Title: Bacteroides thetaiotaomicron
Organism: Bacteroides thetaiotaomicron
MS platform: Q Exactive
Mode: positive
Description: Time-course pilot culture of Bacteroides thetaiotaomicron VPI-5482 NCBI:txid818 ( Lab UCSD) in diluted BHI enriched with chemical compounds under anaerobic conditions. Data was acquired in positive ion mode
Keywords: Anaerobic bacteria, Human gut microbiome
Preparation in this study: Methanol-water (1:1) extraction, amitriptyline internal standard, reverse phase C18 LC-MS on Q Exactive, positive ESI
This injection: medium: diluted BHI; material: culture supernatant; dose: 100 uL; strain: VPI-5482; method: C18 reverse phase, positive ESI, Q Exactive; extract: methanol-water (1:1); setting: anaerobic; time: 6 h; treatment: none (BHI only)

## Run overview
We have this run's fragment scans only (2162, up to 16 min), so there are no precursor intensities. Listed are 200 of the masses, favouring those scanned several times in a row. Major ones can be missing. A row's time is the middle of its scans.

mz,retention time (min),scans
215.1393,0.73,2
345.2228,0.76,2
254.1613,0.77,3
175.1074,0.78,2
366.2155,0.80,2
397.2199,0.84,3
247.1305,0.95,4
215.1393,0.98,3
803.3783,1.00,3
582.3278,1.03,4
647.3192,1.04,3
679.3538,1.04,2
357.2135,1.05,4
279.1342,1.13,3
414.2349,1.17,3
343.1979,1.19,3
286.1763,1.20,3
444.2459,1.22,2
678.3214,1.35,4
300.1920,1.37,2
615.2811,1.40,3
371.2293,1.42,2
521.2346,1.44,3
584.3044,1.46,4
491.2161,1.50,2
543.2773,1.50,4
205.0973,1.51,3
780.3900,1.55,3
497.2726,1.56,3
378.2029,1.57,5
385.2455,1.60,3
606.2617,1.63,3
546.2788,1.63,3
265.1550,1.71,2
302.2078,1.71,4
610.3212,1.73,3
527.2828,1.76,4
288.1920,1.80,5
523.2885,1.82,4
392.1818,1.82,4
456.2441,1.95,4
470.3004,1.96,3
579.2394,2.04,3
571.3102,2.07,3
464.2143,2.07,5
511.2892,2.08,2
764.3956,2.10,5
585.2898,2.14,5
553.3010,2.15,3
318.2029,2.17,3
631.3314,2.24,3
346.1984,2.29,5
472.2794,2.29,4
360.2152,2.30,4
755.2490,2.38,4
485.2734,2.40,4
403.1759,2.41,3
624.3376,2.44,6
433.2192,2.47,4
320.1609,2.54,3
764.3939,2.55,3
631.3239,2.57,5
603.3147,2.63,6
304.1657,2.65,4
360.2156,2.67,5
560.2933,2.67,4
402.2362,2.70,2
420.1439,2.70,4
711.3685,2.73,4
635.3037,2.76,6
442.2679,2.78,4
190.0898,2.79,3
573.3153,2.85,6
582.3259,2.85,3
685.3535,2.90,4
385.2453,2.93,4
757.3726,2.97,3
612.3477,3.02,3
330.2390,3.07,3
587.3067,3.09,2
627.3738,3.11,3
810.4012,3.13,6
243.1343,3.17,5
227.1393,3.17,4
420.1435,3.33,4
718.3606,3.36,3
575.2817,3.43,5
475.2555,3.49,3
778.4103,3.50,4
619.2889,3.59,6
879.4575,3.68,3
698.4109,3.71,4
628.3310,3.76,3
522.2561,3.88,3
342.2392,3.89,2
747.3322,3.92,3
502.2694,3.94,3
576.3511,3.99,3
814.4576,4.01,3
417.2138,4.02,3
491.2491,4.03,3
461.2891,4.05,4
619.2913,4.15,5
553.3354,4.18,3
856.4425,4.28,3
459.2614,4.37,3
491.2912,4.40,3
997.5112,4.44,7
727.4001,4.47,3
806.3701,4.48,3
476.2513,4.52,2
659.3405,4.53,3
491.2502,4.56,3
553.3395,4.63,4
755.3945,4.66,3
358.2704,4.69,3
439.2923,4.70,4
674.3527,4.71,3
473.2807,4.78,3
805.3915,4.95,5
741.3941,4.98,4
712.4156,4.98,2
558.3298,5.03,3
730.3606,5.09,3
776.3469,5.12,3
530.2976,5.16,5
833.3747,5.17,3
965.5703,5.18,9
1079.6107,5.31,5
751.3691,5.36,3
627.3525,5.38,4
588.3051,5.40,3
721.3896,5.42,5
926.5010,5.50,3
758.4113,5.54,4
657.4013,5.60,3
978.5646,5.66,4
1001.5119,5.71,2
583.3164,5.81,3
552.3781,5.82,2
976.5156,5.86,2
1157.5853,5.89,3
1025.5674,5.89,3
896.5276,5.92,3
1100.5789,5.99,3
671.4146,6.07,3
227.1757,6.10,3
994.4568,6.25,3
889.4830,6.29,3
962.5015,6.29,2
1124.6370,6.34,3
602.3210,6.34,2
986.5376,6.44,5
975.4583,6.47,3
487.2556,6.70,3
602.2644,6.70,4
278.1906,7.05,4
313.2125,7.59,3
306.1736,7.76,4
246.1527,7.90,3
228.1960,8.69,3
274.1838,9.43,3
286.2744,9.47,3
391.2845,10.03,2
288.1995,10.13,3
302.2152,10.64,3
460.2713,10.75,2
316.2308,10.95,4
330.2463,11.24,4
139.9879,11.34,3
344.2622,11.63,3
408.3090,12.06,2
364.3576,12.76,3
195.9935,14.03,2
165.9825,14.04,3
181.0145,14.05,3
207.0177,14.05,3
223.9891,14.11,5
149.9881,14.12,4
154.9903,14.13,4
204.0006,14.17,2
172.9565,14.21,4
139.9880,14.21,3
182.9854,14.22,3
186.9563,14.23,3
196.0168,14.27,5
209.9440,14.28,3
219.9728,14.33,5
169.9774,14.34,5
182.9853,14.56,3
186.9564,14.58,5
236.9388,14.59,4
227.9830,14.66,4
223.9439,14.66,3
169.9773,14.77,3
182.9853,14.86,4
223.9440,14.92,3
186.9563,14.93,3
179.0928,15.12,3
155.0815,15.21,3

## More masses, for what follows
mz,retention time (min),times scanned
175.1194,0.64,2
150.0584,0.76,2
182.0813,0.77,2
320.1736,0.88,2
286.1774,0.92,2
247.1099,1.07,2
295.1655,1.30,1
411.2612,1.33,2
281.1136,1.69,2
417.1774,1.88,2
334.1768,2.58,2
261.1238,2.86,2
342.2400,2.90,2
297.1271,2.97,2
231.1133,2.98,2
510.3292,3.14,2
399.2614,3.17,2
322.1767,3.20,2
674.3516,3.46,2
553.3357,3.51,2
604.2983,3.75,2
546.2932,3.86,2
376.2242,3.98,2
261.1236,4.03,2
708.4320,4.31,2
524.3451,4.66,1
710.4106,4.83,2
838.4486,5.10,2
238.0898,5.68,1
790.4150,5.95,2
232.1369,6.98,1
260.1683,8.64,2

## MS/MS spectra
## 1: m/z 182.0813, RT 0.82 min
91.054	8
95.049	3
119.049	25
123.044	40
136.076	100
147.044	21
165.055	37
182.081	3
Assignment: [M+H]+, C9H11NO3, NC(Cc1ccc(O)cc1)C(=O)O, Tyrosine [level 2]. (Organic acids and derivatives / Carboxylic acids and derivatives).
Fragment ions: m/z 91.054 C7H7+ (loss of C2H5NO3); m/z 95.049 C6H7O+ (loss of C3H5NO2); m/z 119.049 C8H7O+ (loss of CH5NO2); m/z 123.044 C7H7O2+ (loss of C2H5NO); m/z 136.076 C8H10NO+ (loss of CH2O2); m/z 147.044 C9H7O2+ (loss of H2O + NH3); m/z 165.055 C9H9O3+ (loss of NH3); m/z 182.081 precursor

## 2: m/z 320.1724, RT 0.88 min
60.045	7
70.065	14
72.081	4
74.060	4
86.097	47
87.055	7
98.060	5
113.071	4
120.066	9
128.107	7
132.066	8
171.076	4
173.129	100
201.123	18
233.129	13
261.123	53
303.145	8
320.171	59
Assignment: [M+H]+ of C15H21N5O3; a weak lead is N=C(N)NCCCC1NC(=O)C(Cc2ccc(O)cc2)NC1=O or something close to it. (p = 0.70).
Fragment ions: m/z 60.045 C2H6NO+; m/z 70.065 C4H8N+; m/z 86.097 C5H12N+; m/z 87.055 C3H7N2O+; m/z 98.060 C5H8NO+; m/z 113.071 C5H9N2O+; m/z 120.066 C4H10NO3+; m/z 128.107 C7H14NO+; m/z 132.066 C5H10NO3+; m/z 171.076 C7H11N2O3+; m/z 173.129 C8H17N2O2+; m/z 201.123 C9H17N2O3+; m/z 233.129 C13H17N2O2+ (loss of C2H5N3O); m/z 261.123 C14H17N2O3+ (loss of CH5N3); m/z 303.145 C15H19N4O3+ (loss of NH3); m/z 320.171 precursor

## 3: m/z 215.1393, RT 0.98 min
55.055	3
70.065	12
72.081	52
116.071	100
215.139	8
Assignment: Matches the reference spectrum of Valylproline. Formula C10H18N2O3, ion [M+H]+, structure CC(C)C(N)C(=O)N1CCCC1C(=O)O. Regioisomers cannot be ruled out by MS2.
Fragment ions: m/z 55.055 C4H7+; m/z 70.065 C4H8N+ pyrrolinium (proline/pyrrolidine immonium); m/z 72.081 C4H10N+ valine immonium; m/z 116.071 C5H10NO2+ (*N1CCCC1C(=O)O); m/z 215.139 precursor

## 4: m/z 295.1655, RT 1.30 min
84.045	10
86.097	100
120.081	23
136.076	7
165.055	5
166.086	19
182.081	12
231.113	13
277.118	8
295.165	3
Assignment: [M+H]+ of C15H22N2O4; a weak lead is H-Leu-Tyr-OH, CC(C)CC(N)C(=O)NC(Cc1ccc(O)cc1)C(=O)O or something close to it. (p = 0.56). Class: Carboxylic acids and derivatives.
Fragment ions: m/z 84.045 C4H6NO+; m/z 86.097 C5H12N+; m/z 120.081 C8H10N+; m/z 136.076 C8H10NO+; m/z 165.055 C9H9O3+; m/z 166.086 C9H12NO2+; m/z 182.081 C9H12NO3+; m/z 231.113 C13H15N2O2+; m/z 295.165 precursor

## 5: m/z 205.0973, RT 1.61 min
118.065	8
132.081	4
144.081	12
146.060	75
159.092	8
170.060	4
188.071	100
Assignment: [M+H]+, C11H12N2O2, NC(Cc1c[nH]c2ccccc12)C(=O)O, Tryptophan [level 2] The isomer O=C(O)CNCc1c[nH]c2ccccc12 fits about as well.
Fragment ions: m/z 118.065 C8H8N+ (loss of C3H5NO2); m/z 132.081 C9H10N+ (loss of C2H3NO2); m/z 144.081 C10H10N+ (loss of CH3NO2); m/z 146.060 C9H8NO+ (loss of C2H5NO); m/z 159.092 C10H11N2+ (loss of CH2O2); m/z 170.060 C11H8NO+ (loss of H2O + NH3); m/z 188.071 C11H10NO2+ (loss of NH3)

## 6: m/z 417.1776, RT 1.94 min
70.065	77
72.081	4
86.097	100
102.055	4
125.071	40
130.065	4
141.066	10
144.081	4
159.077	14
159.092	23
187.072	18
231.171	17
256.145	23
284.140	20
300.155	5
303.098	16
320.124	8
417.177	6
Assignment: [M+H]+ of C20H24N4O6; probably O=C(O)CC(NC(=O)C(Cc1c[nH]c2ccccc12)NC(=O)C1CCCN1)C(=O)O or a near isomer. (p = 0.73). Class: Peptidomimetics.
Fragment ions: m/z 70.065 C4H8N+; m/z 72.081 C4H10N+; m/z 86.097 C5H12N+; m/z 125.071 C6H9N2O+; m/z 130.065 C9H8N+; m/z 141.066 C6H9N2O2+; m/z 144.081 C10H10N+; m/z 159.077 C6H11N2O3+; m/z 159.092 C10H11N2+; m/z 187.072 C7H11N2O4+; m/z 256.145 C15H18N3O+; m/z 284.140 C16H18N3O2+; m/z 303.098 C15H15N2O5+; m/z 320.124 C15H18N3O5+ (loss of C5H7NO); m/z 417.177 precursor

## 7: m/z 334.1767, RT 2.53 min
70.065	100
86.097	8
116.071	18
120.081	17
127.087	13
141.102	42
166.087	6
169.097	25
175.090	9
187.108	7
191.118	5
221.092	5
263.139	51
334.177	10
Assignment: [M+H]+ of C17H23N3O4; a weak lead is Ala-Phe-Pro, CC(N)C(=O)NC(Cc1ccccc1)C(=O)N1CCCC1C(=O)O or something close to it. (p = 0.52).
Structure candidates for C17H23N3O4 [M+H]+, most likely first: Ala-Phe-Pro, CC(N)C(=O)NC(Cc1ccccc1)C(=O)N1CCCC1C(=O)O (0.26); Ala-Pro-Phe, CC(N)C(=O)N1CCCC1C(=O)NC(Cc1ccccc1)C(=O)O (0.22); not listed (0.52)
Fragment ions: m/z 70.065 C4H8N+; m/z 86.097 C5H12N+; m/z 116.071 C5H10NO2+; m/z 120.081 C8H10N+; m/z 127.087 C6H11N2O+; m/z 141.102 C7H13N2O+; m/z 166.087 C9H12NO2+; m/z 169.097 C8H13N2O2+; m/z 187.108 C8H15N2O3+; m/z 191.118 C11H15N2O+; m/z 221.092 C11H13N2O3+; m/z 263.139 C14H19N2O3+ (loss of C3H5NO); m/z 334.177 precursor

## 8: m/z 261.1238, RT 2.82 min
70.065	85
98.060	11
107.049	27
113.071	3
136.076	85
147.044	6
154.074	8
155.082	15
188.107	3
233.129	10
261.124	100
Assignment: Level 2: cyclo(tyrosyl-prolyl) | C14H16N2O3 | [M+H]+ | O=C1C(Cc2ccc(O)cc2)N=C(O)C2CCCN12. Belongs to Organic acids and derivatives > Carboxylic acids and derivatives.
Fragment ions: m/z 70.065 C4H8N+ pyrrolinium (proline/pyrrolidine immonium); m/z 98.060 C5H8NO+; m/z 107.049 C7H7O+ hydroxybenzyl; m/z 113.071 C5H9N2O+; m/z 136.076 C8H10NO+ tyrosine immonium; m/z 147.044 C9H7O2+; m/z 155.082 C7H11N2O2+ (*C1N=C(O)C2CCCN2C1=O); m/z 188.107 C12H14NO+ (loss of C2H3NO2); m/z 233.129 C13H17N2O2+ (loss of CO); m/z 261.124 precursor

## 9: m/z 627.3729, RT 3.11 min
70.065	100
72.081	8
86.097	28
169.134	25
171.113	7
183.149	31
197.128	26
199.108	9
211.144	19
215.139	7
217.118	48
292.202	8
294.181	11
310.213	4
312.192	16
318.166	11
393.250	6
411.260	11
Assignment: [M+H]+ of C29H50N6O9; a weak lead is CCC(C)C(NC(=O)C1CCCN1C(=O)C(N)C(C)C)C(=O)NC(C(=O)N1CCCC1C(=O)NC(C(=O)O)C(C)O)C(C)O or something close to it. (p = 0.52). Class: Polypeptides.
Structure candidates for C29H50N6O9 [M+H]+, most likely first: CCC(C)C(NC(=O)C1CCCN1C(=O)C(N)C(C)C)C(=O)NC(C(=O)N1CCCC1C(=O)NC(C(=O)O)C(C)O)C(C)O (0.12); CC(C)CC(NC(=O)C1CCCN1C(=O)C(N)C(C)C)C(=O)NC(C(=O)N1CCCC1C(=O)NC(C(=O)O)C(C)O)C(C)O (in silico) (0.03); not listed (0.85)
Fragment ions: m/z 70.065 C4H8N+; m/z 72.081 C4H10N+; m/z 86.097 C5H12N+; m/z 169.134 C9H17N2O+; m/z 171.113 C8H15N2O2+; m/z 183.149 C10H19N2O+; m/z 197.128 C10H17N2O2+; m/z 199.108 C9H15N2O3+; m/z 211.144 C11H19N2O2+; m/z 215.139 C10H19N2O3+; m/z 217.118 C9H17N2O4+; m/z 292.202 C16H26N3O2+; m/z 294.181 C15H24N3O3+; m/z 310.213 C16H28N3O3+; m/z 312.192 C15H26N3O4+; m/z 318.166 C13H24N3O6+

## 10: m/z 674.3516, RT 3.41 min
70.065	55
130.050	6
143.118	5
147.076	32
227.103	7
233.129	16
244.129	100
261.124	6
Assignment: [M+H]+ of C32H47N7O9; a weak lead is CC(N)C(=O)NC(C(=O)N1CCCC1C(=O)NC(Cc1ccc(O)cc1)C(=O)N1CCCC1C(=O)NC(CCC(N)=O)C(=O)O)C(C)C or something close to it. (p = 0.56). Class: Carboxylic acids and derivatives.
Fragment ions: m/z 70.065 C4H8N+; m/z 130.050 C5H8NO3+; m/z 143.118 C7H15N2O+; m/z 147.076 C5H11N2O3+; m/z 227.103 C10H15N2O4+; m/z 233.129 C13H17N2O2+; m/z 244.129 C10H18N3O4+; m/z 261.124 C14H17N2O3+

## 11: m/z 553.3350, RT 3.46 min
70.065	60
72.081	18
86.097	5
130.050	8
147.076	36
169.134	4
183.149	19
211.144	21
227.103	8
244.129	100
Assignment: [M+H]+ of C26H44N6O7; a weak lead is CC(C)CC(N)C(=O)N1CCCC1C(=O)NC(C(=O)N1CCCC1C(=O)NC(CCC(N)=O)C(=O)O)C(C)C or something close to it. (p = 0.55).
Fragment ions: m/z 70.065 C4H8N+; m/z 72.081 C4H10N+; m/z 86.097 C5H12N+; m/z 130.050 C5H8NO3+; m/z 147.076 C5H11N2O3+; m/z 183.149 C10H19N2O+; m/z 211.144 C11H19N2O2+; m/z 227.103 C10H15N2O4+; m/z 244.129 C10H18N3O4+

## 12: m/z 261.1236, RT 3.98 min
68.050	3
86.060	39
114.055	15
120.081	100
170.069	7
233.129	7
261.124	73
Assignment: C14H16N2O3, [M+H]+: cyclo(Phe-4-Hyp) or an isomer (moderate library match). O=C1NC(Cc2ccccc2)C(=O)N2CC(O)CC12 The spectrum does not separate it from cyclo(-L-Phe-D-6-Hyp) (O=C1C(Cc2ccccc2)NC(=O)C2(O)CCCN12).
Fragment ions: m/z 114.055 C5H8NO2+; m/z 120.081 C8H10N+; m/z 233.129 C13H17N2O2+ (loss of CO); m/z 261.124 precursor

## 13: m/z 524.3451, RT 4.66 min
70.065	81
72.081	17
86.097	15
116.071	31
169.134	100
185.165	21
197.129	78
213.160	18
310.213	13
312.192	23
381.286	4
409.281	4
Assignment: [M+H]+ of C26H45N5O6; a weak lead is CC(C)CC(NC(=O)C(N)C(C)C)C(=O)N1CCCC1C(=O)NC(C(=O)N1CCCC1C(=O)O)C(C)C or something close to it. (p = 0.61). Class: Polypeptides.
Fragment ions: m/z 70.065 C4H8N+; m/z 72.081 C4H10N+; m/z 86.097 C5H12N+; m/z 116.071 C5H10NO2+; m/z 169.134 C9H17N2O+; m/z 185.165 C10H21N2O+; m/z 197.129 C10H17N2O2+; m/z 213.160 C11H21N2O2+; m/z 310.213 C16H28N3O3+; m/z 312.192 C15H26N3O4+

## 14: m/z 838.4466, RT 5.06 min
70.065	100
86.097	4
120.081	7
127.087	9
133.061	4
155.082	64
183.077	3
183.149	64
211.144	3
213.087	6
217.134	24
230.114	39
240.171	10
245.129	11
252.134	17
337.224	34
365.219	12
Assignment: [M+H]+ of C41H59N9O10; a weak lead is CCC(C)C(NC(=O)C1CCCN1C(=O)CNC(=O)C1CCCN1C(=O)C(Cc1ccccc1)NC(=O)C1CCCN1)C(=O)N1CCCC1C(=O)NC(CC(N)=O)C(=O)O or something close to it. (p = 0.51).
Structure candidates for C41H59N9O10 [M+H]+, most likely first: CCC(C)C(NC(=O)C1CCCN1C(=O)CNC(=O)C1CCCN1C(=O)C(Cc1ccccc1)NC(=O)C1CCCN1)C(=O)N1CCCC1C(=O)NC(CC(N)=O)C(=O)O (0.42); CC(C)CC(NC(=O)C1CCCN1C(=O)CNC(=O)C1CCCN1C(=O)C(Cc1ccccc1)NC(=O)C1CCCN1)C(=O)N1CCCC1C(=O)NC(CC(N)=O)C(=O)O (in silico) (0.03); not listed (0.55)
Fragment ions: m/z 70.065 C4H8N+; m/z 86.097 C5H12N+; m/z 120.081 C8H10N+; m/z 127.087 C6H11N2O+; m/z 155.082 C7H11N2O2+; m/z 183.149 C10H19N2O+; m/z 213.087 C9H13N2O4+; m/z 217.134 C13H17N2O+; m/z 230.114 C9H16N3O4+; m/z 240.171 C12H22N3O2+; m/z 245.129 C14H17N2O2+; m/z 252.134 C12H18N3O3+

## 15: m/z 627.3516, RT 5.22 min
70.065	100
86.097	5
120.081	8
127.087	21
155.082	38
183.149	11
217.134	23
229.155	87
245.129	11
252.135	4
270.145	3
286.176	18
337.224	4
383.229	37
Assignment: [M+H]+ of C32H46N6O7; probably Isoleucine, L-prolyl-phenylalanyl-prolylglycyl-prolyl-, CCC(C)C(NC(=O)C1CCCN1C(=O)CNC(=O)C1CCCN1C(=O)C(Cc1ccccc1)NC(=O)C1CCCN1)C(=O)O or a near isomer. (p = 0.74). Class: Polypeptides.
Fragment ions: m/z 70.065 C4H8N+; m/z 86.097 C5H12N+; m/z 120.081 C8H10N+; m/z 127.087 C6H11N2O+; m/z 155.082 C7H11N2O2+; m/z 183.149 C10H19N2O+; m/z 217.134 C13H17N2O+; m/z 229.155 C11H21N2O3+; m/z 245.129 C14H17N2O2+; m/z 286.176 C13H24N3O4+; m/z 383.229 C18H31N4O5+

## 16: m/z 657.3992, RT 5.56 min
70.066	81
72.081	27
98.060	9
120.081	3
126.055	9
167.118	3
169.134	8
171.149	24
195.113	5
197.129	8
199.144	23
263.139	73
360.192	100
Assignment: [M+H]+ of C34H52N6O7; a weak lead is CC(C)C(N)C(=O)NC(C(=O)NC(C(=O)N1CCCC1C(=O)N1CCCC1C(=O)NC(Cc1ccccc1)C(=O)O)C(C)C)C(C)C or something close to it. (p = 0.68). Class: Polypeptides.
Fragment ions: m/z 70.066 C4H8N+; m/z 72.081 C4H10N+; m/z 98.060 C5H8NO+; m/z 126.055 C6H8NO2+; m/z 169.134 C9H17N2O+; m/z 171.149 C9H19N2O+; m/z 195.113 C10H15N2O2+; m/z 197.129 C10H17N2O2+; m/z 199.144 C10H19N2O2+; m/z 263.139 C14H19N2O3+; m/z 360.192 C19H26N3O4+

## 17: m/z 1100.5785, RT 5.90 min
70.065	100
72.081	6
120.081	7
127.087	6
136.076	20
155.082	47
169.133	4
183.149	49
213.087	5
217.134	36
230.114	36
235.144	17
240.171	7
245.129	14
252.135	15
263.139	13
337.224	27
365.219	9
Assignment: [M+H]+ of C55H77N11O13; a weak lead is CCC(C)C(NC(=O)C1CCCN1C(=O)CNC(=O)C1CCCN1C(=O)C(Cc1ccccc1)NC(=O)C1CCCN1C(=O)C(Cc1ccc(O)cc1)NC(=O)C(N)C(C)C)C(=O)N1CCCC1C(=O)NC(CC(N)=O)C(=O)O or something close to it. (p = 0.56).
Fragment ions: m/z 70.065 C4H8N+; m/z 72.081 C4H10N+; m/z 120.081 C8H10N+; m/z 127.087 C6H11N2O+; m/z 136.076 C8H10NO+; m/z 155.082 C7H11N2O2+; m/z 183.149 C10H19N2O+; m/z 213.087 C9H13N2O4+; m/z 217.134 C13H17N2O+; m/z 230.114 C9H16N3O4+; m/z 235.144 C13H19N2O2+; m/z 240.171 C12H22N3O2+; m/z 245.129 C14H17N2O2+; m/z 252.135 C12H18N3O3+; m/z 263.139 C14H19N2O3+; m/z 337.224 C17H29N4O3+

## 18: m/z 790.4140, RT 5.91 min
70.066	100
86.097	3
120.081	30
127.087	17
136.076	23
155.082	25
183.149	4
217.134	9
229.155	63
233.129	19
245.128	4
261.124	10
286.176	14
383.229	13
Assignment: [M+H]+ of C41H55N7O9; a weak lead is CCC(C)C(NC(=O)C1CCCN1C(=O)CNC(=O)C1CCCN1C(=O)C(Cc1ccccc1)NC(=O)C1CCCN1C(=O)C(N)Cc1ccc(O)cc1)C(=O)O or something close to it. (p = 0.70).
Fragment ions: m/z 70.066 C4H8N+; m/z 120.081 C8H10N+; m/z 127.087 C6H11N2O+; m/z 136.076 C8H10NO+; m/z 155.082 C7H11N2O2+; m/z 183.149 C10H19N2O+; m/z 217.134 C13H17N2O+; m/z 229.155 C11H21N2O3+; m/z 233.129 C13H17N2O2+; m/z 245.128 C14H17N2O2+; m/z 261.124 C14H17N2O3+; m/z 286.176 C13H24N3O4+; m/z 383.229 C18H31N4O5+

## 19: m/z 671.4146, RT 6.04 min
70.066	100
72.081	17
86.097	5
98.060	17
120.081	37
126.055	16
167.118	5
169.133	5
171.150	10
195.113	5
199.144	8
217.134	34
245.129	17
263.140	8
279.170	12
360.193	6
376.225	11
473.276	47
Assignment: [M+H]+ of C35H54N6O7; a weak lead is CC(C)CC(NC(=O)C(Cc1ccccc1)NC(=O)C1CCCN1C(=O)C1CCCN1C(=O)C(NC(=O)C(N)C(C)C)C(C)C)C(=O)O or something close to it. (p = 0.61).
Fragment ions: m/z 70.066 C4H8N+; m/z 72.081 C4H10N+; m/z 86.097 C5H12N+; m/z 98.060 C5H8NO+; m/z 120.081 C8H10N+; m/z 126.055 C6H8NO2+; m/z 167.118 C9H15N2O+; m/z 169.133 C9H17N2O+; m/z 171.150 C9H19N2O+; m/z 195.113 C10H15N2O2+; m/z 199.144 C10H19N2O2+; m/z 217.134 C13H17N2O+; m/z 245.129 C14H17N2O2+; m/z 263.140 C14H19N2O3+; m/z 279.170 C15H23N2O3+; m/z 360.193 C19H26N3O4+; m/z 473.276 C25H37N4O5+

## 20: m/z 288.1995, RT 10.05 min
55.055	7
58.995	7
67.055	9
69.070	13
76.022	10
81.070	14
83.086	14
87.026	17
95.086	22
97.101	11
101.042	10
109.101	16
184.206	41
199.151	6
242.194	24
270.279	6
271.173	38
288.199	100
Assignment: [M+H]+ of C15H29NO2S; a weak lead is 2-undecyl-1,3-thiazolidine-4-carboxylic Acid, CCCCCCCCCCCC1NC(C(=O)O)CS1 or something close to it. (p = 0.58). Class: Carboxylic acids and derivatives.
Fragment ions: m/z 55.055 C4H7+; m/z 58.995 C2H3S+; m/z 67.055 C5H7+; m/z 69.070 C5H9+; m/z 76.022 C2H6NS+; m/z 81.070 C6H9+; m/z 83.086 C6H11+; m/z 87.026 C4H7S+; m/z 95.086 C7H11+; m/z 97.101 C7H13+; m/z 101.042 C5H9S+; m/z 109.101 C8H13+; m/z 184.206 C12H26N+; m/z 199.151 C12H23S+ (loss of C3H7NO2); m/z 242.194 C14H28NS+ (loss of CH2O2); m/z 271.173 C15H27O2S+ (loss of NH3); m/z 288.199 precursor

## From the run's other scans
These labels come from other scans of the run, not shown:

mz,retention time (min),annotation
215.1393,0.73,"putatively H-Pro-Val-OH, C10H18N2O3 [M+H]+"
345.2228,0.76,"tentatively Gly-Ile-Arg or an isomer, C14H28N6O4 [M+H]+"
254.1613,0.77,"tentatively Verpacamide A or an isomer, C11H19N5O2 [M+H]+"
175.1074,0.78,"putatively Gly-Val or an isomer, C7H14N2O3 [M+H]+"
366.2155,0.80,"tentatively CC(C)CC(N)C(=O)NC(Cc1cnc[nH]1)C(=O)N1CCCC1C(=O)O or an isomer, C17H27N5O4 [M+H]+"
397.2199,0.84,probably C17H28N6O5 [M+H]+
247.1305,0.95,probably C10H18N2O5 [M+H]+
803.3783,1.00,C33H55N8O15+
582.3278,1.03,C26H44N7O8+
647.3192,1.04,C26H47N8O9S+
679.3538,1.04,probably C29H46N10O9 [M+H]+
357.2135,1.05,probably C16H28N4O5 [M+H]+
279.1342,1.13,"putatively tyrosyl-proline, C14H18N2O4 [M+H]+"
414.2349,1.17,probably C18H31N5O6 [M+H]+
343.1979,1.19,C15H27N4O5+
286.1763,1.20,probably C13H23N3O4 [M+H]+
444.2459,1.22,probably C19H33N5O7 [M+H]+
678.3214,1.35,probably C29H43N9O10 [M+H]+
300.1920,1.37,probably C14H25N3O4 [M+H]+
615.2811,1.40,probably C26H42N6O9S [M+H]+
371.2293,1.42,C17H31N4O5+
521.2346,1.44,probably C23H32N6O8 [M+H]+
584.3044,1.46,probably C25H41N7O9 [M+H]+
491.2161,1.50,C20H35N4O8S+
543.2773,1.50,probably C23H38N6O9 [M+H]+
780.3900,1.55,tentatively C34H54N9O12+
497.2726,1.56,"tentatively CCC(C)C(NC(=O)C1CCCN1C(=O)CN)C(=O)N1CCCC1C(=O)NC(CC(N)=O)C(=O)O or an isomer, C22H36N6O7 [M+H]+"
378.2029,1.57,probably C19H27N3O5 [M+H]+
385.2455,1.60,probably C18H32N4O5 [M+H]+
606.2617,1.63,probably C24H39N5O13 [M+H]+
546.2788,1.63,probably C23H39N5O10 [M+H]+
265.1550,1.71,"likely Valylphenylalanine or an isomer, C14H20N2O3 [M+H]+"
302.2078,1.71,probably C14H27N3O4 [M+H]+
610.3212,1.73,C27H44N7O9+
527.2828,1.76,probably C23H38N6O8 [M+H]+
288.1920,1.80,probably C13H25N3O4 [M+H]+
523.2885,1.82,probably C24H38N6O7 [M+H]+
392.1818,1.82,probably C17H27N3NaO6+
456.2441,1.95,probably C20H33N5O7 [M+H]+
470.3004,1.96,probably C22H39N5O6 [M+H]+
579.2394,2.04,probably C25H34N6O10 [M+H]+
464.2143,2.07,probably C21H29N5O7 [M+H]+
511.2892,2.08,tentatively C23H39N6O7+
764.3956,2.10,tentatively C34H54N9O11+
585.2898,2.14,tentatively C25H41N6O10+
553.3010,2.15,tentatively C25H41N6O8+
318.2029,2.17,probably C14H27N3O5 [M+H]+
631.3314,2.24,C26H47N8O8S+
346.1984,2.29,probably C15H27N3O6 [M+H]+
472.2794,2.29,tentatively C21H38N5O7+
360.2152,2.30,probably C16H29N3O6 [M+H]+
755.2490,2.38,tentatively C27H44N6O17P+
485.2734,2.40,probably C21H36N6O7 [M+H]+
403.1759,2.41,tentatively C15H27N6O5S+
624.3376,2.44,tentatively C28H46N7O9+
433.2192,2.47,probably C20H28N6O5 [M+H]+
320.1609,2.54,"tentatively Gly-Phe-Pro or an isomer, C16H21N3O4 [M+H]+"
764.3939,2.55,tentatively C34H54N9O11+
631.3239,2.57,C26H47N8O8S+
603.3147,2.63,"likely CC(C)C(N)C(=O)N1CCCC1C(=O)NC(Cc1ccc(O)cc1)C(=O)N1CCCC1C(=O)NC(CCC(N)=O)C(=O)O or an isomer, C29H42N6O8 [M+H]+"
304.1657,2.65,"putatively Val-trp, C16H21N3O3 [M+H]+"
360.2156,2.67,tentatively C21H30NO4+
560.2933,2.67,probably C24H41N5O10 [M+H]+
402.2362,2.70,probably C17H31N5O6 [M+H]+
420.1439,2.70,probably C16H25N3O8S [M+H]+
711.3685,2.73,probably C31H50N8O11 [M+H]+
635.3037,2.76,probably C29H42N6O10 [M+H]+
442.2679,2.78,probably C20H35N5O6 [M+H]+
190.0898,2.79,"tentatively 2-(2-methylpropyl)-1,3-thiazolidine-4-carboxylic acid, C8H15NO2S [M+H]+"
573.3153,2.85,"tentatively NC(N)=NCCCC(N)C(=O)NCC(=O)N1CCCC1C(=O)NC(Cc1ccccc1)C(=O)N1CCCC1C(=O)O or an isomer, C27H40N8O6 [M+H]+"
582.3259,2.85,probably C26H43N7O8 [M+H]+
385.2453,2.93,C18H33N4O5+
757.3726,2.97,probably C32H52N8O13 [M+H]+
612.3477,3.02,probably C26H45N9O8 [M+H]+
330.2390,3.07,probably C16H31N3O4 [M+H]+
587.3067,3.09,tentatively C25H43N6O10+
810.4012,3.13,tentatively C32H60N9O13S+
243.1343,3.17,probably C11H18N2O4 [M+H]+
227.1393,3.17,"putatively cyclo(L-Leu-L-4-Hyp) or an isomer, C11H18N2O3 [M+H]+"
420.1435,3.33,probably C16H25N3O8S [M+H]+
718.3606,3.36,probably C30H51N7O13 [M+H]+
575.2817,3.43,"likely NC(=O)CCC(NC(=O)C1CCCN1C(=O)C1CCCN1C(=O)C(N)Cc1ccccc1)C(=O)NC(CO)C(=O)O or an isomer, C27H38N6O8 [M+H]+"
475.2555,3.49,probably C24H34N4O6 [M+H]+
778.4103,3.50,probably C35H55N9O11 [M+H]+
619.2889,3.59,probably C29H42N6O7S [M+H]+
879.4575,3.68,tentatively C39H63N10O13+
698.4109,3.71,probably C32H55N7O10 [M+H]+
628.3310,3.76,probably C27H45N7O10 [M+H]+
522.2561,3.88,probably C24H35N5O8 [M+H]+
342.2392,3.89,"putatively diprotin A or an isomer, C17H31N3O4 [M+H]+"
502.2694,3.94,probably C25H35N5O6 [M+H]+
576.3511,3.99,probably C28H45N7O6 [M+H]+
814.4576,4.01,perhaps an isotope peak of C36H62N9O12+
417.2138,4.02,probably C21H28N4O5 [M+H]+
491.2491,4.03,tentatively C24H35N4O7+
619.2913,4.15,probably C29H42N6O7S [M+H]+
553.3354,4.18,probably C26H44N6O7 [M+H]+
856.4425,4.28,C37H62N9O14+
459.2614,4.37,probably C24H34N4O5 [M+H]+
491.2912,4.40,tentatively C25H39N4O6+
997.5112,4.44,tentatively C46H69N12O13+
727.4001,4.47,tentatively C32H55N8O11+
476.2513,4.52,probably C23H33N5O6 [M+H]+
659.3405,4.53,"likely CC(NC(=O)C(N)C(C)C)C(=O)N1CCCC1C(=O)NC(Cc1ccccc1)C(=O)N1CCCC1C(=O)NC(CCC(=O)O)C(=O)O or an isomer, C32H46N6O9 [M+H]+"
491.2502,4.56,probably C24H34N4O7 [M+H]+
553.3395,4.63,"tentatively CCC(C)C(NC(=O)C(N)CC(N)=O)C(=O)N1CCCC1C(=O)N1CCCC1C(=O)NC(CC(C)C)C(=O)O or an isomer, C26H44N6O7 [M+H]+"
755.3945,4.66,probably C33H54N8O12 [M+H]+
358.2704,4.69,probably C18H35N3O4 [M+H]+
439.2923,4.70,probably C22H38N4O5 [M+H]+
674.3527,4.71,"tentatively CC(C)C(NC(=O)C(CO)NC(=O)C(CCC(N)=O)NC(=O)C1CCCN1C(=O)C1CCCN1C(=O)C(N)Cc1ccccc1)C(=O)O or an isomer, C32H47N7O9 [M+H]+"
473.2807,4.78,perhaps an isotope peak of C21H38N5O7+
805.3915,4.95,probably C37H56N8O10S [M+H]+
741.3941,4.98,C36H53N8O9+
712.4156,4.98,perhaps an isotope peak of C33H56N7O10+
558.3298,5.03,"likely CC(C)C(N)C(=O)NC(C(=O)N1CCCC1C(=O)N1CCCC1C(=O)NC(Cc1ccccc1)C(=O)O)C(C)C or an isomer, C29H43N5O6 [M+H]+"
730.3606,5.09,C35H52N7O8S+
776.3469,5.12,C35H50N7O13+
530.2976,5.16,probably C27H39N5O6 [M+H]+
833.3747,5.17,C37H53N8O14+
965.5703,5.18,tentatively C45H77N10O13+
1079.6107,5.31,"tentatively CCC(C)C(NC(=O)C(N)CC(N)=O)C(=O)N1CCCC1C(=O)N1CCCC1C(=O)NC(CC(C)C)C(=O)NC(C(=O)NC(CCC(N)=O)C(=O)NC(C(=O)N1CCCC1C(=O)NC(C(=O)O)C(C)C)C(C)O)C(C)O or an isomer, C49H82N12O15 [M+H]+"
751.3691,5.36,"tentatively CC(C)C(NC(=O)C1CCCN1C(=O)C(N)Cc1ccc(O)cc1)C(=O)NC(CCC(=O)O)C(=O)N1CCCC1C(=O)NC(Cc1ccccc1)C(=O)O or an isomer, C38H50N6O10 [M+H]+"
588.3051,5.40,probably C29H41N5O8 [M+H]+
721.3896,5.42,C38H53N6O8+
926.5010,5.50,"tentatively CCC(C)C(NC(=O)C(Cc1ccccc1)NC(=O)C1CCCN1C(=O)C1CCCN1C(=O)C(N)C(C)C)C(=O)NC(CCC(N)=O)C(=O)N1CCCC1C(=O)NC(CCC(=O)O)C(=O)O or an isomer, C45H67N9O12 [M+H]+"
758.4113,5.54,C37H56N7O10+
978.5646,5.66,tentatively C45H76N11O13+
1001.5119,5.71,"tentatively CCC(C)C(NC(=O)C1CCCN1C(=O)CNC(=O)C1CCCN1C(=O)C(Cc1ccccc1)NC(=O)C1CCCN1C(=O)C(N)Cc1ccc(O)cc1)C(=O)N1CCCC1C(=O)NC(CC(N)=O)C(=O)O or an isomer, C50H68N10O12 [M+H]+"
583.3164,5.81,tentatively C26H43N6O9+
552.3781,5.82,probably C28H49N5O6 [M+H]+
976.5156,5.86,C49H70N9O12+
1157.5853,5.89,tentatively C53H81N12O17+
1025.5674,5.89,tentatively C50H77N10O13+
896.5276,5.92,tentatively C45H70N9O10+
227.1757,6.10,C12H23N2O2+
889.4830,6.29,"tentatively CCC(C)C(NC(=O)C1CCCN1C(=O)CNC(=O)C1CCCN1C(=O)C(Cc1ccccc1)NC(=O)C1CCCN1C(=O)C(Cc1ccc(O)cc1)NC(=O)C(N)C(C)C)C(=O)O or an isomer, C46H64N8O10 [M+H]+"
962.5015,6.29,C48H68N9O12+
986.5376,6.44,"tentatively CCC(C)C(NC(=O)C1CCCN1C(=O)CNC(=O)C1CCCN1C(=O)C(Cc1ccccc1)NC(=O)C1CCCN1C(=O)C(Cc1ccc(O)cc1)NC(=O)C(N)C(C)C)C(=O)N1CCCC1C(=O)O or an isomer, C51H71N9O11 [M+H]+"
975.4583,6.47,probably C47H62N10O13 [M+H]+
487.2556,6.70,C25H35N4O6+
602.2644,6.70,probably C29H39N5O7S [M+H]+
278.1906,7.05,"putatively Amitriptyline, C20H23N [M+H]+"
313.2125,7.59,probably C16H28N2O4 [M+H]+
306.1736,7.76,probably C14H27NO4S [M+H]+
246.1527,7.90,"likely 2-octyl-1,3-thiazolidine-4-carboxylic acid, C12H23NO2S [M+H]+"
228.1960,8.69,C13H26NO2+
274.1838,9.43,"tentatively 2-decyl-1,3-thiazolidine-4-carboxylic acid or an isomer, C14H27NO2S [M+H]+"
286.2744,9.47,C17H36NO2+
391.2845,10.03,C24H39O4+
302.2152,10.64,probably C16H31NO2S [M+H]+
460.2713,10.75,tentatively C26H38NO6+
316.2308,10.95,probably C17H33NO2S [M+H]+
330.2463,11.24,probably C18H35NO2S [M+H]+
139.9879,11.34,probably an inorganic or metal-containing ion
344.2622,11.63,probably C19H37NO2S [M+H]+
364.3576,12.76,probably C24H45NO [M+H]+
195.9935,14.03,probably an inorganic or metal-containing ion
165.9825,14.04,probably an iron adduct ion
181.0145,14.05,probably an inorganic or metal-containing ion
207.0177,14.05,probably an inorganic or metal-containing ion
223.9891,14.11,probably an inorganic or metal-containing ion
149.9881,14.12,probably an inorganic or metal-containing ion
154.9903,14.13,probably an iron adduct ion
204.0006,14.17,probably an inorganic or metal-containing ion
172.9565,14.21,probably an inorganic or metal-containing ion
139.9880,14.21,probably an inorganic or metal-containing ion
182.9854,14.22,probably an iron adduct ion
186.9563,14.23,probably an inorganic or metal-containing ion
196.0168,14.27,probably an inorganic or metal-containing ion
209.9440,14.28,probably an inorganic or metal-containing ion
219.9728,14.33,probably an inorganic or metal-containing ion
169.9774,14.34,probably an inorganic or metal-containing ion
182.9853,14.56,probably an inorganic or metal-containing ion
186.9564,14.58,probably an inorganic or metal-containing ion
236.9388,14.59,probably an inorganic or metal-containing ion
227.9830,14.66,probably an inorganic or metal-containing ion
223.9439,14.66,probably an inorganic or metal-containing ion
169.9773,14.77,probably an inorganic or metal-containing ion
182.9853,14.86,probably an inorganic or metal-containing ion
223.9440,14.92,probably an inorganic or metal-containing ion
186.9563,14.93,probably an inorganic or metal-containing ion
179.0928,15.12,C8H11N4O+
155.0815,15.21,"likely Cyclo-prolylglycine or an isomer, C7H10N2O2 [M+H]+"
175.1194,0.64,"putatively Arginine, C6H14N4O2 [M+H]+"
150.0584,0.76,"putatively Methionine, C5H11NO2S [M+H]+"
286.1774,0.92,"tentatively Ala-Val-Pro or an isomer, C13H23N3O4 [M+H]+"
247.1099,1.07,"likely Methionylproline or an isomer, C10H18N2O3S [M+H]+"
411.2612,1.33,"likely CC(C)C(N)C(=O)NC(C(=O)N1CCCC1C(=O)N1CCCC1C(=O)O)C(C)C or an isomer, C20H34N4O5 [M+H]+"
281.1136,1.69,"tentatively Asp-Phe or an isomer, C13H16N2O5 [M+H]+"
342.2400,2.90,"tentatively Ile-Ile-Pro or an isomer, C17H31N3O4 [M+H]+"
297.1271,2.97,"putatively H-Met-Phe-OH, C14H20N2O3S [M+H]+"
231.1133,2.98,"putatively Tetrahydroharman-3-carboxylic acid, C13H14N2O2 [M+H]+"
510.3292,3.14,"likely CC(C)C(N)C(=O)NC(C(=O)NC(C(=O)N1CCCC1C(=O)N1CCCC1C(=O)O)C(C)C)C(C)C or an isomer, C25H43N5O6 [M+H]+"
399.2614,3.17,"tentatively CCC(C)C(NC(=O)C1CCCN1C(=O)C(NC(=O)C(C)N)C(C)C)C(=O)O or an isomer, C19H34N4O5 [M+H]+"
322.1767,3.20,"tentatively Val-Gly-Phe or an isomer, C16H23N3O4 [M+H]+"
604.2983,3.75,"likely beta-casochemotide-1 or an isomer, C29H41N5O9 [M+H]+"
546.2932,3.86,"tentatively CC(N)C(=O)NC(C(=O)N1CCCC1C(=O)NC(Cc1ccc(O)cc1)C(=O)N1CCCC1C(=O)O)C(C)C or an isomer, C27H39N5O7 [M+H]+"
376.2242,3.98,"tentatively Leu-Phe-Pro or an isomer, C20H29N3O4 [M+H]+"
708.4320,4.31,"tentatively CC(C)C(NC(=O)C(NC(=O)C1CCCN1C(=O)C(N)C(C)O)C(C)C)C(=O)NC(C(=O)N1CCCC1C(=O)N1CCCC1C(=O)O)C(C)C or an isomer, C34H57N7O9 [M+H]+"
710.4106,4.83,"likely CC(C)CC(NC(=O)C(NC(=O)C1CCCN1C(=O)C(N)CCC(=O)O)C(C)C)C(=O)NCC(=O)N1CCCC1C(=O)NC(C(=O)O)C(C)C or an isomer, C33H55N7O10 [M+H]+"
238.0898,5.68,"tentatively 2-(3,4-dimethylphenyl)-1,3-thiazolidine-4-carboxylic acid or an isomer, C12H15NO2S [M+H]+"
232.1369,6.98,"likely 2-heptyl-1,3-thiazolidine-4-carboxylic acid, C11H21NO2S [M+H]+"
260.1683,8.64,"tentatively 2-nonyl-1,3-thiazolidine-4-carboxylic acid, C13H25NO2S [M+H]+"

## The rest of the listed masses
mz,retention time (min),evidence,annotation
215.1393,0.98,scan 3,"putatively Valylproline, C10H18N2O3 [M+H]+"
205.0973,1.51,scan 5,"putatively Tryptophan or an isomer, C11H12N2O2 [M+H]+"
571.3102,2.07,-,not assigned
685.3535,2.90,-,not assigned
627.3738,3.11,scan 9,"tentatively CCC(C)C(NC(=O)C1CCCN1C(=O)C(N)C(C)C)C(=O)NC(C(=O)N1CCCC1C(=O)NC(C(=O)O)C(C)O)C(C)O or an isomer, C29H50N6O9 [M+H]+"
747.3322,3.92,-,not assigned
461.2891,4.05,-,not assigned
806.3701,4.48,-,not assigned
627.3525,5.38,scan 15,"likely Isoleucine, L-prolyl-phenylalanyl-prolylglycyl-prolyl- or an isomer, C32H46N6O7 [M+H]+"
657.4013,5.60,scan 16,"tentatively CC(C)C(N)C(=O)NC(C(=O)NC(C(=O)N1CCCC1C(=O)N1CCCC1C(=O)NC(Cc1ccccc1)C(=O)O)C(C)C)C(C)C or an isomer, C34H52N6O7 [M+H]+"
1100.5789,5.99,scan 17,"tentatively CCC(C)C(NC(=O)C1CCCN1C(=O)CNC(=O)C1CCCN1C(=O)C(Cc1ccccc1)NC(=O)C1CCCN1C(=O)C(Cc1ccc(O)cc1)NC(=O)C(N)C(C)C)C(=O)N1CCCC1C(=O)NC(CC(N)=O)C(=O)O or an isomer, C55H77N11O13 [M+H]+"
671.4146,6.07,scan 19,"tentatively CC(C)CC(NC(=O)C(Cc1ccccc1)NC(=O)C1CCCN1C(=O)C1CCCN1C(=O)C(NC(=O)C(N)C(C)C)C(C)C)C(=O)O or an isomer, C35H54N6O7 [M+H]+"
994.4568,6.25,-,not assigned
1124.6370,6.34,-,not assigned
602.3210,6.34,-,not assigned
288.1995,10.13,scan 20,"tentatively 2-undecyl-1,3-thiazolidine-4-carboxylic Acid or an isomer, C15H29NO2S [M+H]+"
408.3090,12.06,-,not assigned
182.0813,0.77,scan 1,"putatively Tyrosine, C9H11NO3 [M+H]+"
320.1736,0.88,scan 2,"tentatively N=C(N)NCCCC1NC(=O)C(Cc2ccc(O)cc2)NC1=O or an isomer, C15H21N5O3 [M+H]+"
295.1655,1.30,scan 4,"tentatively H-Leu-Tyr-OH or an isomer, C15H22N2O4 [M+H]+"
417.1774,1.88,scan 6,"likely O=C(O)CC(NC(=O)C(Cc1c[nH]c2ccccc12)NC(=O)C1CCCN1)C(=O)O or an isomer, C20H24N4O6 [M+H]+"
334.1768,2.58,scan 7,"tentatively Ala-Phe-Pro or an isomer, C17H23N3O4 [M+H]+"
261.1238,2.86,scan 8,"putatively cyclo(tyrosyl-prolyl), C14H16N2O3 [M+H]+"
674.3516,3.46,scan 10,"tentatively CC(N)C(=O)NC(C(=O)N1CCCC1C(=O)NC(Cc1ccc(O)cc1)C(=O)N1CCCC1C(=O)NC(CCC(N)=O)C(=O)O)C(C)C or an isomer, C32H47N7O9 [M+H]+"
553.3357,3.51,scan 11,"tentatively CC(C)CC(N)C(=O)N1CCCC1C(=O)NC(C(=O)N1CCCC1C(=O)NC(CCC(N)=O)C(=O)O)C(C)C or an isomer, C26H44N6O7 [M+H]+"
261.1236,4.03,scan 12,"tentatively cyclo(Phe-4-Hyp) or an isomer, C14H16N2O3 [M+H]+"
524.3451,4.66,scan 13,"tentatively CC(C)CC(NC(=O)C(N)C(C)C)C(=O)N1CCCC1C(=O)NC(C(=O)N1CCCC1C(=O)O)C(C)C or an isomer, C26H45N5O6 [M+H]+"
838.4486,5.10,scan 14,"tentatively CCC(C)C(NC(=O)C1CCCN1C(=O)CNC(=O)C1CCCN1C(=O)C(Cc1ccccc1)NC(=O)C1CCCN1)C(=O)N1CCCC1C(=O)NC(CC(N)=O)C(=O)O or an isomer, C41H59N9O10 [M+H]+"
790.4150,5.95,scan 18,"tentatively CCC(C)C(NC(=O)C1CCCN1C(=O)CNC(=O)C1CCCN1C(=O)C(Cc1ccccc1)NC(=O)C1CCCN1C(=O)C(N)Cc1ccc(O)cc1)C(=O)O or an isomer, C41H55N7O9 [M+H]+"

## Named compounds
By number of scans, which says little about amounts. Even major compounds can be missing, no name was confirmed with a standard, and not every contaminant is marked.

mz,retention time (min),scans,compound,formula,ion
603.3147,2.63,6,likely CC(C)C(N)C(=O)N1CCCC1C(=O)NC(Cc1ccc(O)cc1)C(=O)N1CCCC1C(=O)NC(CCC(N)=O)C(=O)O or an isomer,C29H42N6O8,[M+H]+
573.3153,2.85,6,tentatively NC(N)=NCCCC(N)C(=O)NCC(=O)N1CCCC1C(=O)NC(Cc1ccccc1)C(=O)N1CCCC1C(=O)O or an isomer,C27H40N8O6,[M+H]+
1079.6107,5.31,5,tentatively CCC(C)C(NC(=O)C(N)CC(N)=O)C(=O)N1CCCC1C(=O)N1CCCC1C(=O)NC(CC(C)C)C(=O)NC(C(=O)NC(CCC(N)=O)C(=O)NC(C(=O)N1CCCC1C(=O)NC(C(=O)O)C(C)C)C(C)O)C(C)O or an isomer,C49H82N12O15,[M+H]+
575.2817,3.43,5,likely NC(=O)CCC(NC(=O)C1CCCN1C(=O)C1CCCN1C(=O)C(N)Cc1ccccc1)C(=O)NC(CO)C(=O)O or an isomer,C27H38N6O8,[M+H]+
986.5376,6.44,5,tentatively CCC(C)C(NC(=O)C1CCCN1C(=O)CNC(=O)C1CCCN1C(=O)C(Cc1ccccc1)NC(=O)C1CCCN1C(=O)C(Cc1ccc(O)cc1)NC(=O)C(N)C(C)C)C(=O)N1CCCC1C(=O)O or an isomer,C51H71N9O11,[M+H]+
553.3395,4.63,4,tentatively CCC(C)C(NC(=O)C(N)CC(N)=O)C(=O)N1CCCC1C(=O)N1CCCC1C(=O)NC(CC(C)C)C(=O)O or an isomer,C26H44N6O7,[M+H]+
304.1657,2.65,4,putatively Val-trp,C16H21N3O3,[M+H]+
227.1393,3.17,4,putatively cyclo(L-Leu-L-4-Hyp) or an isomer,C11H18N2O3,[M+H]+
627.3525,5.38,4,"likely Isoleucine, L-prolyl-phenylalanyl-prolylglycyl-prolyl- or an isomer",C32H46N6O7,[M+H]+
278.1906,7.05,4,putatively Amitriptyline,C20H23N,[M+H]+
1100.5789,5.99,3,tentatively CCC(C)C(NC(=O)C1CCCN1C(=O)CNC(=O)C1CCCN1C(=O)C(Cc1ccccc1)NC(=O)C1CCCN1C(=O)C(Cc1ccc(O)cc1)NC(=O)C(N)C(C)C)C(=O)N1CCCC1C(=O)NC(CC(N)=O)C(=O)O or an isomer,C55H77N11O13,[M+H]+
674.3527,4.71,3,tentatively CC(C)C(NC(=O)C(CO)NC(=O)C(CCC(N)=O)NC(=O)C1CCCN1C(=O)C1CCCN1C(=O)C(N)Cc1ccccc1)C(=O)O or an isomer,C32H47N7O9,[M+H]+
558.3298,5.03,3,likely CC(C)C(N)C(=O)NC(C(=O)N1CCCC1C(=O)N1CCCC1C(=O)NC(Cc1ccccc1)C(=O)O)C(C)C or an isomer,C29H43N5O6,[M+H]+
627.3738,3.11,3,tentatively CCC(C)C(NC(=O)C1CCCN1C(=O)C(N)C(C)C)C(=O)NC(C(=O)N1CCCC1C(=O)NC(C(=O)O)C(C)O)C(C)O or an isomer,C29H50N6O9,[M+H]+
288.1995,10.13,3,"tentatively 2-undecyl-1,3-thiazolidine-4-carboxylic Acid or an isomer",C15H29NO2S,[M+H]+
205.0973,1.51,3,putatively Tryptophan or an isomer,C11H12N2O2,[M+H]+
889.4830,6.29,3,tentatively CCC(C)C(NC(=O)C1CCCN1C(=O)CNC(=O)C1CCCN1C(=O)C(Cc1ccccc1)NC(=O)C1CCCN1C(=O)C(Cc1ccc(O)cc1)NC(=O)C(N)C(C)C)C(=O)O or an isomer,C46H64N8O10,[M+H]+
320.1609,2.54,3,tentatively Gly-Phe-Pro or an isomer,C16H21N3O4,[M+H]+
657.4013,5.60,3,tentatively CC(C)C(N)C(=O)NC(C(=O)NC(C(=O)N1CCCC1C(=O)N1CCCC1C(=O)NC(Cc1ccccc1)C(=O)O)C(C)C)C(C)C or an isomer,C34H52N6O7,[M+H]+
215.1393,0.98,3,putatively Valylproline,C10H18N2O3,[M+H]+
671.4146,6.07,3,tentatively CC(C)CC(NC(=O)C(Cc1ccccc1)NC(=O)C1CCCN1C(=O)C1CCCN1C(=O)C(NC(=O)C(N)C(C)C)C(C)C)C(=O)O or an isomer,C35H54N6O7,[M+H]+
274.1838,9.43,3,"tentatively 2-decyl-1,3-thiazolidine-4-carboxylic acid or an isomer",C14H27NO2S,[M+H]+
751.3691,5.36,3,tentatively CC(C)C(NC(=O)C1CCCN1C(=O)C(N)Cc1ccc(O)cc1)C(=O)NC(CCC(=O)O)C(=O)N1CCCC1C(=O)NC(Cc1ccccc1)C(=O)O or an isomer,C38H50N6O10,[M+H]+
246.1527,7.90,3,"likely 2-octyl-1,3-thiazolidine-4-carboxylic acid",C12H23NO2S,[M+H]+
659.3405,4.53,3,likely CC(NC(=O)C(N)C(C)C)C(=O)N1CCCC1C(=O)NC(Cc1ccccc1)C(=O)N1CCCC1C(=O)NC(CCC(=O)O)C(=O)O or an isomer,C32H46N6O9,[M+H]+
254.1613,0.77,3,tentatively Verpacamide A or an isomer,C11H19N5O2,[M+H]+
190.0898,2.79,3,"tentatively 2-(2-methylpropyl)-1,3-thiazolidine-4-carboxylic acid",C8H15NO2S,[M+H]+
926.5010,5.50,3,tentatively CCC(C)C(NC(=O)C(Cc1ccccc1)NC(=O)C1CCCN1C(=O)C1CCCN1C(=O)C(N)C(C)C)C(=O)NC(CCC(N)=O)C(=O)N1CCCC1C(=O)NC(CCC(=O)O)C(=O)O or an isomer,C45H67N9O12,[M+H]+
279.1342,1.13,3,putatively tyrosyl-proline,C14H18N2O4,[M+H]+
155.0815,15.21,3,likely Cyclo-prolylglycine or an isomer,C7H10N2O2,[M+H]+
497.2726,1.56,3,tentatively CCC(C)C(NC(=O)C1CCCN1C(=O)CN)C(=O)N1CCCC1C(=O)NC(CC(N)=O)C(=O)O or an isomer,C22H36N6O7,[M+H]+
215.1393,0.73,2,putatively H-Pro-Val-OH,C10H18N2O3,[M+H]+
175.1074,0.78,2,putatively Gly-Val or an isomer,C7H14N2O3,[M+H]+
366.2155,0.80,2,tentatively CC(C)CC(N)C(=O)NC(Cc1cnc[nH]1)C(=O)N1CCCC1C(=O)O or an isomer,C17H27N5O4,[M+H]+
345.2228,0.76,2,tentatively Gly-Ile-Arg or an isomer,C14H28N6O4,[M+H]+
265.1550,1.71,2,likely Valylphenylalanine or an isomer,C14H20N2O3,[M+H]+
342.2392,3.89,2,putatively diprotin A or an isomer,C17H31N3O4,[M+H]+
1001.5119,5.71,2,tentatively CCC(C)C(NC(=O)C1CCCN1C(=O)CNC(=O)C1CCCN1C(=O)C(Cc1ccccc1)NC(=O)C1CCCN1C(=O)C(N)Cc1ccc(O)cc1)C(=O)N1CCCC1C(=O)NC(CC(N)=O)C(=O)O or an isomer,C50H68N10O12,[M+H]+
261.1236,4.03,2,tentatively cyclo(Phe-4-Hyp) or an isomer,C14H16N2O3,[M+H]+
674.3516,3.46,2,tentatively CC(N)C(=O)NC(C(=O)N1CCCC1C(=O)NC(Cc1ccc(O)cc1)C(=O)N1CCCC1C(=O)NC(CCC(N)=O)C(=O)O)C(C)C or an isomer,C32H47N7O9,[M+H]+
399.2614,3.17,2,tentatively CCC(C)C(NC(=O)C1CCCN1C(=O)C(NC(=O)C(C)N)C(C)C)C(=O)O or an isomer,C19H34N4O5,[M+H]+
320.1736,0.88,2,tentatively N=C(N)NCCCC1NC(=O)C(Cc2ccc(O)cc2)NC1=O or an isomer,C15H21N5O3,[M+H]+
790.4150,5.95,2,tentatively CCC(C)C(NC(=O)C1CCCN1C(=O)CNC(=O)C1CCCN1C(=O)C(Cc1ccccc1)NC(=O)C1CCCN1C(=O)C(N)Cc1ccc(O)cc1)C(=O)O or an isomer,C41H55N7O9,[M+H]+
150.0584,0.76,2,putatively Methionine,C5H11NO2S,[M+H]+
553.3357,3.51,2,tentatively CC(C)CC(N)C(=O)N1CCCC1C(=O)NC(C(=O)N1CCCC1C(=O)NC(CCC(N)=O)C(=O)O)C(C)C or an isomer,C26H44N6O7,[M+H]+
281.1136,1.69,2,tentatively Asp-Phe or an isomer,C13H16N2O5,[M+H]+
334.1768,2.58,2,tentatively Ala-Phe-Pro or an isomer,C17H23N3O4,[M+H]+
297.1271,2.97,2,putatively H-Met-Phe-OH,C14H20N2O3S,[M+H]+
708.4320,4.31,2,tentatively CC(C)C(NC(=O)C(NC(=O)C1CCCN1C(=O)C(N)C(C)O)C(C)C)C(=O)NC(C(=O)N1CCCC1C(=O)N1CCCC1C(=O)O)C(C)C or an isomer,C34H57N7O9,[M+H]+
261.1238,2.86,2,putatively cyclo(tyrosyl-prolyl),C14H16N2O3,[M+H]+
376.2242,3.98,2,tentatively Leu-Phe-Pro or an isomer,C20H29N3O4,[M+H]+
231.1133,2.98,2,putatively Tetrahydroharman-3-carboxylic acid,C13H14N2O2,[M+H]+
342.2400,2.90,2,tentatively Ile-Ile-Pro or an isomer,C17H31N3O4,[M+H]+
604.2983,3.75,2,likely beta-casochemotide-1 or an isomer,C29H41N5O9,[M+H]+
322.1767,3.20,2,tentatively Val-Gly-Phe or an isomer,C16H23N3O4,[M+H]+
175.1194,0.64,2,putatively Arginine,C6H14N4O2,[M+H]+
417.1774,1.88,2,likely O=C(O)CC(NC(=O)C(Cc1c[nH]c2ccccc12)NC(=O)C1CCCN1)C(=O)O or an isomer,C20H24N4O6,[M+H]+
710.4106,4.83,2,likely CC(C)CC(NC(=O)C(NC(=O)C1CCCN1C(=O)C(N)CCC(=O)O)C(C)C)C(=O)NCC(=O)N1CCCC1C(=O)NC(C(=O)O)C(C)C or an isomer,C33H55N7O10,[M+H]+
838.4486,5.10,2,tentatively CCC(C)C(NC(=O)C1CCCN1C(=O)CNC(=O)C1CCCN1C(=O)C(Cc1ccccc1)NC(=O)C1CCCN1)C(=O)N1CCCC1C(=O)NC(CC(N)=O)C(=O)O or an isomer,C41H59N9O10,[M+H]+
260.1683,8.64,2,"tentatively 2-nonyl-1,3-thiazolidine-4-carboxylic acid",C13H25NO2S,[M+H]+
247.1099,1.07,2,likely Methionylproline or an isomer,C10H18N2O3S,[M+H]+
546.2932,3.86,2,tentatively CC(N)C(=O)NC(C(=O)N1CCCC1C(=O)NC(Cc1ccc(O)cc1)C(=O)N1CCCC1C(=O)O)C(C)C or an isomer,C27H39N5O7,[M+H]+
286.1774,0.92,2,tentatively Ala-Val-Pro or an isomer,C13H23N3O4,[M+H]+
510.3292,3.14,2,likely CC(C)C(N)C(=O)NC(C(=O)NC(C(=O)N1CCCC1C(=O)N1CCCC1C(=O)O)C(C)C)C(C)C or an isomer,C25H43N5O6,[M+H]+
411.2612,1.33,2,likely CC(C)C(N)C(=O)NC(C(=O)N1CCCC1C(=O)N1CCCC1C(=O)O)C(C)C or an isomer,C20H34N4O5,[M+H]+
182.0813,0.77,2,putatively Tyrosine,C9H11NO3,[M+H]+
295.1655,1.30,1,tentatively H-Leu-Tyr-OH or an isomer,C15H22N2O4,[M+H]+
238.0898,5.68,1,"tentatively 2-(3,4-dimethylphenyl)-1,3-thiazolidine-4-carboxylic acid or an isomer",C12H15NO2S,[M+H]+
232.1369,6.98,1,"likely 2-heptyl-1,3-thiazolidine-4-carboxylic acid",C11H21NO2S,[M+H]+
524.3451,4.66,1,tentatively CC(C)CC(NC(=O)C(N)C(C)C)C(=O)N1CCCC1C(=O)NC(C(=O)N1CCCC1C(=O)O)C(C)C or an isomer,C26H45N5O6,[M+H]+